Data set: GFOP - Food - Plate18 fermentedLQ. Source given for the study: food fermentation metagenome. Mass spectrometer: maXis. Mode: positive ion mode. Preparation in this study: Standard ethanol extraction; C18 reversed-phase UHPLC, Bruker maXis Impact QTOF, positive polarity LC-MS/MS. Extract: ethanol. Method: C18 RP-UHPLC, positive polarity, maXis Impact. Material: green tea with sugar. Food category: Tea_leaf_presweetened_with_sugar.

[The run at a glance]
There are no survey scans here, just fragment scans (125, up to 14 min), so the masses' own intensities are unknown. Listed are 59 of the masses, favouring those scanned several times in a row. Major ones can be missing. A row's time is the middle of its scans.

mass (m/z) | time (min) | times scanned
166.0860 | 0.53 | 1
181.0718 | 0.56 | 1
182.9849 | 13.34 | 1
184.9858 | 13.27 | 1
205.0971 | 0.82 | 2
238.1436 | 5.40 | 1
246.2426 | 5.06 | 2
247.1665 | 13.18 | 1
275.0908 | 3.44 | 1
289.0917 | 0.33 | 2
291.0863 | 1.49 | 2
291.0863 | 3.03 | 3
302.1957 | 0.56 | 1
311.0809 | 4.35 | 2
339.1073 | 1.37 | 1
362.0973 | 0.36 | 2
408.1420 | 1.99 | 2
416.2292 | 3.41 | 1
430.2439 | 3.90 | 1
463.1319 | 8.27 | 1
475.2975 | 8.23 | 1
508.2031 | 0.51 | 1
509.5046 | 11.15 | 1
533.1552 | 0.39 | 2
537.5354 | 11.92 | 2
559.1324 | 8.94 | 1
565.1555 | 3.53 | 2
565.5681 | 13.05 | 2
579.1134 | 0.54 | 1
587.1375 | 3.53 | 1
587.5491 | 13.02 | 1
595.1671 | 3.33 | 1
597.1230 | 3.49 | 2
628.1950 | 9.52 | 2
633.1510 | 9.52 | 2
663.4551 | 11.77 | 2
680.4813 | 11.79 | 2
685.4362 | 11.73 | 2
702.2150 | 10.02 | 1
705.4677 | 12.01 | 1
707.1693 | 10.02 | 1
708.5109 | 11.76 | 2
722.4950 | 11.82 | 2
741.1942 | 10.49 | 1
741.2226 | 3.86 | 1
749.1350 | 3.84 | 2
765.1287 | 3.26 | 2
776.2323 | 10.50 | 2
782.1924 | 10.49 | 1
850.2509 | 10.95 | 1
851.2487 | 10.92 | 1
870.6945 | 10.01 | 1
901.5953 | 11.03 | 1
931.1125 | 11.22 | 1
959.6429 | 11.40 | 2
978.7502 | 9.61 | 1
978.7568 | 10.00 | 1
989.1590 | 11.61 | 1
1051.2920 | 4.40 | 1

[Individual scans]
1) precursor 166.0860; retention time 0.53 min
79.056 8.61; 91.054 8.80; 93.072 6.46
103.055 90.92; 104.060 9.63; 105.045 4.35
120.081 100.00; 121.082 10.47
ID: Phenylalanine, C9H11NO2, [M+H]+, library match (level 2). SMILES NC(Cc1ccccc1)C(=O)O. Compound class: Carboxylic acids and derivatives.
Peaks: 91.054: C7H7+ benzyl/tropylium | 103.055: C8H7+ (loss of CH5NO2) | 120.081: C8H10N+ phenylalanine immonium

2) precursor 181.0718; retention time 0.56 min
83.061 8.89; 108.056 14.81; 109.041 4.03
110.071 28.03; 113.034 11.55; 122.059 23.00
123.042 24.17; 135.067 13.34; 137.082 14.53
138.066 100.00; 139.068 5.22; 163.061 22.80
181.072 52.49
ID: Level 2: Theobromine | C7H8N4O2 | [M+H]+ | Cn1cnc2c1c(=O)[nH]c(=O)n2C. Compound class: Organoheterocyclic compounds / Imidazopyrimidines.
Peaks: 83.061: C4H7N2+ (loss of C3H2N2O2) | 108.056: C5H6N3+ (loss of C2H3NO2) | 110.071: C5H8N3+ (loss of C2HNO2) | 113.034: C4H5N2O2+ (loss of C3H4N2) | 123.042: C5H5N3O+• | 135.067: C6H7N4+ (loss of CH2O2) | 137.082: C6H9N4+ (loss of CO2) | 138.066: C6H8N3O+ (loss of HNCO) | 163.061: C7H7N4O+ (loss of H2O) | 181.072: precursor

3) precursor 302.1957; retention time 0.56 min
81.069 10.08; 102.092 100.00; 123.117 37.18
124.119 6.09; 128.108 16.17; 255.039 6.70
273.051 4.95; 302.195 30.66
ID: [M+H]+ of C15H27NO5; best candidate, uncertain: CC1(C)CC(OC(=O)CCC(=O)O)CC(C)(C)N1CCO.
Candidates for C15H27NO5 [M+H]+, with the chance of each: CC1(C)CC(OC(=O)CCC(=O)O)CC(C)(C)N1CCO: 0.65 | CC1(C)CC(O)CC(C)(C)N1CCOC(=O)CCC(=O)O: 0.05 | CCON1C(C)(C)CC(OC(=O)CCC(=O)O)CC1(C)C: 0.04 | CC(O)N1C(C)(C)CC(OC(=O)CCC(=O)O)CC1(C)C: 0.03 | something else: 0.23
Peaks: 81.069: C6H9+ | 102.092: C5H12NO+ | 123.117: C9H15+ (loss of C6H13NO5) | 128.108: C7H14NO+ (loss of C8H14O4) | 302.195: precursor

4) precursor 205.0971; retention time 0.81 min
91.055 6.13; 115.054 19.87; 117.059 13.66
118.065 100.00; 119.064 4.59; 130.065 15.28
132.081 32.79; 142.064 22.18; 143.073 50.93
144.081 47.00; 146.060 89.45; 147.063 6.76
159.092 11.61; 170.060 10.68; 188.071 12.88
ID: Putatively Tryptophan (C11H12N2O2, [M+H]+): NC(Cc1c[nH]c2ccccc12)C(=O)O. (Organoheterocyclic compounds > Indoles and derivatives).
Peaks: 91.055: C7H7+ (loss of C4H6N2O2) | 115.054: C9H7+ (loss of C2H6N2O2) | 118.065: C8H8N+ (piece *c1c[nH]c2ccccc12) | 130.065: C9H8N+ indolylmethyl (quinolinium) | 132.081: C9H10N+ (piece *Cc1c[nH]c2ccccc12) | 142.064: C10H8N+ (loss of CH5NO2) | 143.073: C10H9N+• | 144.081: C10H10N+ (loss of CH3NO2) | 146.060: C9H8NO+ (loss of C2H5NO) | 159.092: C10H11N2+ tryptophan immonium | 170.060: C11H8NO+ (loss of H2O + NH3) | 188.071: C11H10NO2+ (loss of NH3)

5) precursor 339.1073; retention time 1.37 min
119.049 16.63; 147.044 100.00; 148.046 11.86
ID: Tentatively 4-P-Coumaroylquinic acid, O=C(C=Cc1ccc(O)cc1)OC1C(O)CC(O)(C(=O)O)CC1O or a related isomer (C16H18O8, [M+H]+).
Peaks: 119.049: C8H7O+ | 147.044: C9H7O2+ (loss of C7H12O6)

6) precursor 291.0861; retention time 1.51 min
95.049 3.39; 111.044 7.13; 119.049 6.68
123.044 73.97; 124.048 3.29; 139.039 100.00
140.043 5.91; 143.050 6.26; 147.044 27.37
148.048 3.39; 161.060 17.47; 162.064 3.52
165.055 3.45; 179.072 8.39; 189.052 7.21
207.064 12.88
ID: [M+H]+, C15H14O6, Oc1cc(O)c2c(c1)OC(c1ccc(O)c(O)c1)C(O)C2, epicatechin [level 2] The isomer 3`,4,4`,5,7-Pentahydroxyflavan (Oc1cc(O)c2c(c1)OC(c1ccc(O)c(O)c1)CC2O) fits about as well. Compound class: Flavonoids.
Peaks: 111.044: C6H7O2+ (loss of C9H8O4) | 119.049: C8H7O+ (loss of C7H8O5) | 123.044: C7H7O2+ (loss of C8H8O4) | 139.039: C7H7O3+ (loss of C8H8O3) | 143.050: C10H7O+ (loss of C5H8O5) | 147.044: C9H7O2+ (loss of C6H8O4) | 161.060: C10H9O2+ (loss of C5H6O4) | 165.055: C9H9O3+ (loss of C6H6O3)

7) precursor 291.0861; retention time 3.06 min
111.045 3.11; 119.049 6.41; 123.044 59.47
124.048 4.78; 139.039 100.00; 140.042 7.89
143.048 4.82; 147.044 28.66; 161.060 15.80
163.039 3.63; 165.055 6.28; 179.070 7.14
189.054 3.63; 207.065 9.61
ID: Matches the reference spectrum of epicatechin. Formula C15H14O6, ion [M+H]+, structure Oc1cc(O)c2c(c1)OC(c1ccc(O)c(O)c1)C(O)C2. Ambiguous: 3`,4,4`,5,7-Pentahydroxyflavan (Oc1cc(O)c2c(c1)OC(c1ccc(O)c(O)c1)CC2O) fits too. (Phenylpropanoids and polyketides / Flavonoids).
Peaks: 119.049: C8H7O+ (loss of C7H8O5) | 123.044: C7H7O2+ (loss of C8H8O4) | 139.039: C7H7O3+ (loss of C8H8O3) | 143.048: C10H7O+ (loss of C5H8O5) | 147.044: C9H7O2+ (loss of C6H8O4) | 161.060: C10H9O2+ (loss of C5H6O4) | 163.039: C9H7O3+ (loss of C6H8O3) | 165.055: C9H9O3+ (loss of C6H6O3) | 179.070: C10H11O3+ (loss of C5H4O3) | 189.054: C11H9O3+ (loss of C4H6O3) | 207.065: C11H11O4+ (loss of C4H4O2)

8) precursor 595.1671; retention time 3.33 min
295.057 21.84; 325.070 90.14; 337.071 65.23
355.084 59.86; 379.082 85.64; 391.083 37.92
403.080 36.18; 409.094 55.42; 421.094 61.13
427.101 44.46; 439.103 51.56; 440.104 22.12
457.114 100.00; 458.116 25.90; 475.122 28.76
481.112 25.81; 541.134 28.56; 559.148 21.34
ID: Vicenin 2, C27H30O15, [M+H]+, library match (level 2). SMILES O=c1cc(-c2ccc(O)cc2)oc2c(C3OC(CO)C(O)C(O)C3O)c(O)c(C3OC(CO)C(O)C(O)C3O)c(O)c12 The spectrum does not separate it from 5,7-dihydroxy-3-(4-hydroxyphenyl)-6,8-bis[3,4,5-trihydroxy-6-(hydroxymethyl)oxan-2-yl]chromen-4-one (O=c1c(-c2ccc(O)cc2)coc2c(C3OC(CO)C(O)C(O)C3O)c(O)c(C3OC(CO)C(O)C(O)C3O)c(O)c12). Belongs to Phenylpropanoids and polyketides / Flavonoids.
Peaks: 325.070: C18H13O6+ | 337.071: C19H13O6+ | 427.101: C22H19O9+ (loss of C5H12O6) | 457.114: C23H21O10+ (loss of C4H10O5) | 475.122: C23H23O11+ (loss of C4H8O4) | 481.112: C25H21O10+ | 541.134: C27H25O12+ (loss of 3 H2O)

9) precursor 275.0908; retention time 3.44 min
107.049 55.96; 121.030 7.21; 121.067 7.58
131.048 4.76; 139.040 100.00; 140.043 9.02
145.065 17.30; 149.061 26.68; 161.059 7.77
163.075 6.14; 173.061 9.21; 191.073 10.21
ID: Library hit: Afzelechin; C15H14O5; [M+H]+; Oc1ccc(C2Oc3cc(O)cc(O)c3CC2O)cc1. Class: Phenylpropanoids and polyketides / Flavonoids.
Peaks: 107.049: C7H7O+ hydroxybenzyl | 139.040: C7H7O3+ (loss of C8H8O2) | 145.065: C10H9O+ (loss of C5H6O4) | 161.059: C10H9O2+ (loss of C5H6O3) | 163.075: C10H11O2+ (loss of C5H4O3) | 173.061: C11H9O2+ (loss of C4H6O3)

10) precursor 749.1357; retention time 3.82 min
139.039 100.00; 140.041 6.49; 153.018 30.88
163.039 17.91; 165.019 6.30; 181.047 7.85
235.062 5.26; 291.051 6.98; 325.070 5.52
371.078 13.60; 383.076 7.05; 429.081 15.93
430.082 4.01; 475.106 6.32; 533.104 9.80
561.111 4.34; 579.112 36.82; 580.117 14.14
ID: C36H29O18+; most likely C36H28O18 as [M+H]+. No structure assigned.
Peaks: 139.039: C7H7O3+ | 153.018: C7H5O4+ | 163.039: C9H7O3+ | 165.019: C8H5O4+ | 291.051: C14H11O7+ | 325.070: C18H13O6+ | 383.076: C20H15O8+ | 429.081: C21H17O10+ | 579.112: C29H23O13+ (loss of C7H6O5)

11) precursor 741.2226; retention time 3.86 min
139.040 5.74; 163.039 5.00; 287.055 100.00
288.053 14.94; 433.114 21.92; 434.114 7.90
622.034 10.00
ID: C33H41O19+; most likely C33H40O19 as [M+H]+. No structure assigned. Likely class: Flavonoids.
Candidates for C33H40O19 [M+H]+, with the chance of each: CC1OC(Oc2cc(O)c3c(=O)c(OC4OC(C)C(O)C(O)C4OC4OC(CO)C(O)C(O)C4O)c(-c4ccc(O)cc4)oc3c2)C(O)C(O)C1O: 0.13 | CC1OC(Oc2cc(O)c3c(=O)c(OC4OC(C)C(OC5OC(CO)C(O)C(O)C5O)C(O)C4O)c(-c4ccc(O)cc4)oc3c2)C(O)C(O)C1O: 0.13 | Kaempferol-3-Glucoside-2''-Rhamnoside-7-Rhamnoside, CC1OC(Oc2cc(O)c3c(=O)c(OC4OC(CO)C(O)C(O)C4OC4OC(C)C(O)C(O)C4O)c(-c4ccc(O)cc4)oc3c2)C(O)C(O)C1O: 0.08 | CC1OC(Oc2c(-c3ccc(O)cc3)oc3cc(OC4OC(CO)C(O)C(O)C4OC4OC(C)C(O)C(O)C4O)cc(O)c3c2=O)C(O)C(O)C1O: 0.08 | something else: 0.58
Peaks: 139.040: C7H7O3+ | 163.039: C9H7O3+ | 287.055: C15H11O6+ | 433.114: C21H21O10+

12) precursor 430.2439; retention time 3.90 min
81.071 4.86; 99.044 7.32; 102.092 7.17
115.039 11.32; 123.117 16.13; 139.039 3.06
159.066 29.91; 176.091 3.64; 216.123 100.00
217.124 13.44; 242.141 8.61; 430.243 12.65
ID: Likely COC(=O)CCC(=O)OCCN1C(C)(C)CC(OC(=O)CCC(=O)OC)CC1(C)C (C21H35NO8, [M+H]+). Likely class: Carboxylic acids and derivatives.
Candidates for C21H35NO8 [M+H]+, with the chance of each: COC(=O)CCC(=O)OCCN1C(C)(C)CC(OC(=O)CCC(=O)OC)CC1(C)C: 0.78 | something else: 0.22
Peaks: 81.071: C6H9+ | 99.044: C5H7O2+ | 102.092: C5H12NO+ | 115.039: C5H7O3+ (piece *C(=O)CCC(=O)OC) | 123.117: C9H15+ | 159.066: C7H11O4+ (piece *CCOC(=O)CCC(=O)OC) | 216.123: C10H18NO4+ | 430.243: precursor

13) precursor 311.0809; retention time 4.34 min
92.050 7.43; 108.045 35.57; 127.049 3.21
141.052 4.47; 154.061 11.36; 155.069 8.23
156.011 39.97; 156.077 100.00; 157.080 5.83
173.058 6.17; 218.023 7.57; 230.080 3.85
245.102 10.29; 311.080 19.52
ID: Likely Sulfadimethoxine, COc1cc(NS(=O)(=O)c2ccc(N)cc2)nc(OC)n1 (C12H14N4O4S, [M+H]+). Likely class: Benzene and substituted derivatives.
Candidates for C12H14N4O4S [M+H]+, with the chance of each: Sulfadimethoxine, COc1cc(NS(=O)(=O)c2ccc(N)cc2)nc(OC)n1: 0.79 | sulphamoprine, COc1cc(OC)nc(NS(=O)(=O)c2ccc(N)cc2)n1: 0.09 | Sulfadoxine, COc1ncnc(NS(=O)(=O)c2ccc(N)cc2)c1OC: 0.05 | something else: 0.07
Peaks: 92.050: C6H6N+ (piece *c1ccc(N)cc1) | 108.045: C6H6NO+ | 154.061: C6H8N3O2+ (piece *Nc1cc(OC)nc(OC)n1) | 156.011: C6H6NO2S+ (piece *S(=O)(=O)c1ccc(N)cc1) | 156.077: C6H10N3O2+ (piece *Nc1cc(OC)nc(OC)n1) | 218.023: C6H8N3O4S+ (piece *S(=O)(=O)Nc1cc(OC)nc(OC)n1) | 311.080: precursor

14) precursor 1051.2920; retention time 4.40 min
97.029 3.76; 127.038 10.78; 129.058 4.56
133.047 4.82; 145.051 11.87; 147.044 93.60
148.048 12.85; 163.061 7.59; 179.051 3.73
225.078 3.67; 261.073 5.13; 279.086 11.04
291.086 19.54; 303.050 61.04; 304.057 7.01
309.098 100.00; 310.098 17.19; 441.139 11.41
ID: C47H55O27+; most likely C47H54O27 as [M+H]+. No structure assigned. Likely class: Flavonoids.
Candidates for C47H54O27 [M+H]+, with the chance of each: Camelliquercetiside A, CC1OC(OCC2OC(Oc3c(-c4ccc(O)c(O)c4)oc4cc(O)cc(O)c4c3=O)C(OC(=O)C=Cc3ccc(O)cc3)C(OC3OCC(O)C(O)C3O)C2O)C(O)C(OC2OC(CO)C(O)C(O)C2O)C1O: 0.11 | something else: 0.89
Peaks: 147.044: C9H7O2+ | 163.061: C6H11O5+ | 279.086: C14H15O6+ | 291.086: C15H15O6+ | 303.050: C15H11O7+ | 309.098: C15H17O7+ | 310.098: C22H14O2+• | 441.139: C20H25O11+

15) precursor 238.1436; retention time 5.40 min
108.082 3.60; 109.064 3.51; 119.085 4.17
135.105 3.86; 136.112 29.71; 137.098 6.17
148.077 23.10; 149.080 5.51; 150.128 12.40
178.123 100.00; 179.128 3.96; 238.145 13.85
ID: C13H20NO3+; most likely C13H19NO3 as [M+H]+. No structure assigned.
Peaks: 119.085: C9H11+ (loss of C4H9NO3) | 136.112: C9H14N+ (loss of C4H6O3) | 150.128: C10H16N+ (loss of C3H4O3) | 178.123: C11H16NO+ (loss of C2H4O2) | 238.145: precursor

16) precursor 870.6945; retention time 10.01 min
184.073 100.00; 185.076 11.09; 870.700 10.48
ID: Lipid: PC 42:2 (C50H96NO8P, [M+H]+).
Peaks: 184.073: C5H15NO4P+ | 870.700: precursor

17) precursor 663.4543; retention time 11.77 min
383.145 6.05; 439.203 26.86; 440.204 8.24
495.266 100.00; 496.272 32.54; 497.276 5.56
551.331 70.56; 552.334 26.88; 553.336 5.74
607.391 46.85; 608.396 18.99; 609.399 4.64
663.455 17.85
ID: Neutral formula C42H63O4P ([M+H]+); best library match Tris(2,4-di-tert-butylphenyl)phosphate, SMILES CC(C)(C)c1ccc(OP(=O)(Oc2ccc(C(C)(C)C)cc2C(C)(C)C)Oc2ccc(C(C)(C)C)cc2C(C)(C)C)c(C(C)(C)C)c1. Belongs to Organic acids and derivatives / Organic phosphoric acids and derivatives.
Peaks: 439.203: C26H32O4P+ | 495.266: C30H40O4P+ (loss of C12H24) | 551.331: C34H48O4P+ (loss of C8H16) | 607.391: C38H56O4P+ (loss of C4H8) | 663.455: precursor

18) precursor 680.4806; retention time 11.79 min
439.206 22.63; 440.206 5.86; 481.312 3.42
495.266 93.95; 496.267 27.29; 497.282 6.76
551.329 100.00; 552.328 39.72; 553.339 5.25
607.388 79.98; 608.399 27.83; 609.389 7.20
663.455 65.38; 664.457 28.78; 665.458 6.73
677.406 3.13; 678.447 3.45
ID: Comes out with scan 17, and together they fit one molecule, C42H63O4P, as [M+H]+ there and [M+NH4]+ here. Likely Tris(2,4-di-tert-butylphenyl)phosphate, CC(C)(C)c1ccc(OP(=O)(Oc2ccc(C(C)(C)C)cc2C(C)(C)C)Oc2ccc(C(C)(C)C)cc2C(C)(C)C)c(C(C)(C)C)c1 (C42H63O4P, [M+NH4]+). Likely class: Organic phosphoric acids and derivatives.
Candidates for C42H63O4P [M+NH4]+, with the chance of each: Tris(2,4-di-tert-butylphenyl)phosphate, CC(C)(C)c1ccc(OP(=O)(Oc2ccc(C(C)(C)C)cc2C(C)(C)C)Oc2ccc(C(C)(C)C)cc2C(C)(C)C)c(C(C)(C)C)c1: 0.80 | something else: 0.20
Peaks: 495.266: C30H40O4P+ (loss of C12H27N) | 497.282: C30H42O4P+ (loss of C12H25N) | 551.329: C34H48O4P+ (loss of C8H19N) | 608.399: C38H57O4P+• | 663.455: C42H64O4P+ (loss of NH3)

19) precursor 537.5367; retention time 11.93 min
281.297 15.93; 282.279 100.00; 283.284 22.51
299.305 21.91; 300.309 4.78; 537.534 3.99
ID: Tentatively N-[2-(hexadecanoylamino)ethyl]hexadecanamide, CCCCCCCCCCCCCCCC(=O)NCCNC(=O)CCCCCCCCCCCCCCC or a related isomer (C34H68N2O2, [M+H]+). Likely class: Fatty Acyls.
Peaks: 282.279: C18H36NO+ | 299.305: C18H39N2O+ | 537.534: precursor

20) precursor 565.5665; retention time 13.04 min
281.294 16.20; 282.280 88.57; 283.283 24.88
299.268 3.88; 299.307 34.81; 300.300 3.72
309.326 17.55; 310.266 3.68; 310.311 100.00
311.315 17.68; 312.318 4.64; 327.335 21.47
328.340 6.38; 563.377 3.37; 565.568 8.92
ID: [M+H]+ of C36H72N2O2; probably N-[2-(hexadecanoylamino)ethyl]octadecanamide, CCCCCCCCCCCCCCCCCC(=O)NCCNC(=O)CCCCCCCCCCCCCCC or a near isomer. Likely class: Fatty Acyls.
Peaks: 282.280: C18H36NO+ | 309.326: C20H41N2+ | 310.311: C20H40NO+ | 565.568: precursor

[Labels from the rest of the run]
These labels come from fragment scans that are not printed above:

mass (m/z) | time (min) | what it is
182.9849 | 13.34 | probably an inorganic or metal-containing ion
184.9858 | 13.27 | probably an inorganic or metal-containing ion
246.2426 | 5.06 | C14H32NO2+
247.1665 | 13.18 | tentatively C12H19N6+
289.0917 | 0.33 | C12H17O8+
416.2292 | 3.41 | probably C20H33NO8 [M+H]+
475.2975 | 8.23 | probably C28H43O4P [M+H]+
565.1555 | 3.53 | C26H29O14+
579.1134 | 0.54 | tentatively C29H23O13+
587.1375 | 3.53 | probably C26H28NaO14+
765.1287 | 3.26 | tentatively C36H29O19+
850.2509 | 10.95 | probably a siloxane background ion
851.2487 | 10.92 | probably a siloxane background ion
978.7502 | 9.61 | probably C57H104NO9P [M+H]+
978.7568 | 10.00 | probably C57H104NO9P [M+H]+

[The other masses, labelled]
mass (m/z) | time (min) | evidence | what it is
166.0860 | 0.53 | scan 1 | putatively Phenylalanine, C9H11NO2 [M+H]+
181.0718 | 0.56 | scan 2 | putatively Theobromine, C7H8N4O2 [M+H]+
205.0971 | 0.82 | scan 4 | putatively Tryptophan, C11H12N2O2 [M+H]+
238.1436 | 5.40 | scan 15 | probably C13H19NO3 [M+H]+
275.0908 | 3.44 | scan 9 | putatively Afzelechin, C15H14O5 [M+H]+
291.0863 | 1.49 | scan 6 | putatively epicatechin or an isomer, C15H14O6 [M+H]+
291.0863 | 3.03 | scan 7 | putatively epicatechin or an isomer, C15H14O6 [M+H]+
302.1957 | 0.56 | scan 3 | tentatively CC1(C)CC(OC(=O)CCC(=O)O)CC(C)(C)N1CCO, C15H27NO5 [M+H]+, usually a lab contaminant
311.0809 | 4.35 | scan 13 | likely Sulfadimethoxine, C12H14N4O4S [M+H]+, often an added standard
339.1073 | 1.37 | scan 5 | tentatively 4-P-Coumaroylquinic acid or an isomer, C16H18O8 [M+H]+
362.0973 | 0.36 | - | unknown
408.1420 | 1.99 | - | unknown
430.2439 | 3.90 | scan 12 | likely COC(=O)CCC(=O)OCCN1C(C)(C)CC(OC(=O)CCC(=O)OC)CC1(C)C, C21H35NO8 [M+H]+, usually a lab contaminant
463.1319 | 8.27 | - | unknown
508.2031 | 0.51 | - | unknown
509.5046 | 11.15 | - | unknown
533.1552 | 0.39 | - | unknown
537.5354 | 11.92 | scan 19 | tentatively N-[2-(hexadecanoylamino)ethyl]hexadecanamide or an isomer, C34H68N2O2 [M+H]+, usually a lab contaminant
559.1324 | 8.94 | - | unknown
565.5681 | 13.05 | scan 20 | likely N-[2-(hexadecanoylamino)ethyl]octadecanamide or an isomer, C36H72N2O2 [M+H]+, usually a lab contaminant
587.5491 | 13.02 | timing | probably [M+Na]+ of the molecule that gives 565.5681 (likely N-[2-(hexadecanoylamino)ethyl]octadecanamide or an isomer), usually a lab contaminant
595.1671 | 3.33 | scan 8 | putatively Vicenin 2 or an isomer, C27H30O15 [M+H]+
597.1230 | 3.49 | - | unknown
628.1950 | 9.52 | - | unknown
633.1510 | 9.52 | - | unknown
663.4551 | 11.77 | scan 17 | putatively Tris(2,4-di-tert-butylphenyl)phosphate, C42H63O4P [M+H]+, usually a lab contaminant
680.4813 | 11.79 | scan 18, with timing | probably [M+NH4]+ of the molecule that gives 663.4551 (putatively Tris(2,4-di-tert-butylphenyl)phosphate), usually a lab contaminant
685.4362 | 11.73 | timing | probably [M+Na]+ of the molecule that gives 663.4551 (putatively Tris(2,4-di-tert-butylphenyl)phosphate), usually a lab contaminant
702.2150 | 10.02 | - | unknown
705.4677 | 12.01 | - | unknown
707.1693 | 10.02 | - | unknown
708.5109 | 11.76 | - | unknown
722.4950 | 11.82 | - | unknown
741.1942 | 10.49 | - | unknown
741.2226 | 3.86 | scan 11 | probably C33H40O19 [M+H]+
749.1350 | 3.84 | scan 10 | probably C36H28O18 [M+H]+
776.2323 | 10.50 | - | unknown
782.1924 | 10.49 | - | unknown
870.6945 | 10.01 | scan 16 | PC 42:2, C50H96NO8P [M+H]+
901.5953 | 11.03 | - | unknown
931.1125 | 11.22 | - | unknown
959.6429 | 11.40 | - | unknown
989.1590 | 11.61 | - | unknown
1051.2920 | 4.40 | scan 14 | probably C47H54O27 [M+H]+

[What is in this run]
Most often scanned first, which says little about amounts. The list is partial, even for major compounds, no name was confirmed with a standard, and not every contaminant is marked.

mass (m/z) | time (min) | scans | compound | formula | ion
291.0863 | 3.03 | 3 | putatively epicatechin or an isomer | C15H14O6 | [M+H]+
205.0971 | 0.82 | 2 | putatively Tryptophan | C11H12N2O2 | [M+H]+
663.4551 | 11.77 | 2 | putatively Tris(2,4-di-tert-butylphenyl)phosphate, usually a lab contaminant | C42H63O4P | [M+H]+
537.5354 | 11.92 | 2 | tentatively N-[2-(hexadecanoylamino)ethyl]hexadecanamide or an isomer, usually a lab contaminant | C34H68N2O2 | [M+H]+
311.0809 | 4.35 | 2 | likely Sulfadimethoxine, often an added standard | C12H14N4O4S | [M+H]+
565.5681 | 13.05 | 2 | likely N-[2-(hexadecanoylamino)ethyl]octadecanamide or an isomer, usually a lab contaminant | C36H72N2O2 | [M+H]+
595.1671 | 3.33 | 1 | putatively Vicenin 2 or an isomer | C27H30O15 | [M+H]+
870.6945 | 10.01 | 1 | PC 42:2 | C50H96NO8P | [M+H]+
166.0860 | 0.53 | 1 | putatively Phenylalanine | C9H11NO2 | [M+H]+
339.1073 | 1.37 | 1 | tentatively 4-P-Coumaroylquinic acid or an isomer | C16H18O8 | [M+H]+
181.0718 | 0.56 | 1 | putatively Theobromine | C7H8N4O2 | [M+H]+
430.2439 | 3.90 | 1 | likely COC(=O)CCC(=O)OCCN1C(C)(C)CC(OC(=O)CCC(=O)OC)CC1(C)C, usually a lab contaminant | C21H35NO8 | [M+H]+
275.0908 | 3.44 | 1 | putatively Afzelechin | C15H14O5 | [M+H]+
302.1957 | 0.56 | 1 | tentatively CC1(C)CC(OC(=O)CCC(=O)O)CC(C)(C)N1CCO, usually a lab contaminant | C15H27NO5 | [M+H]+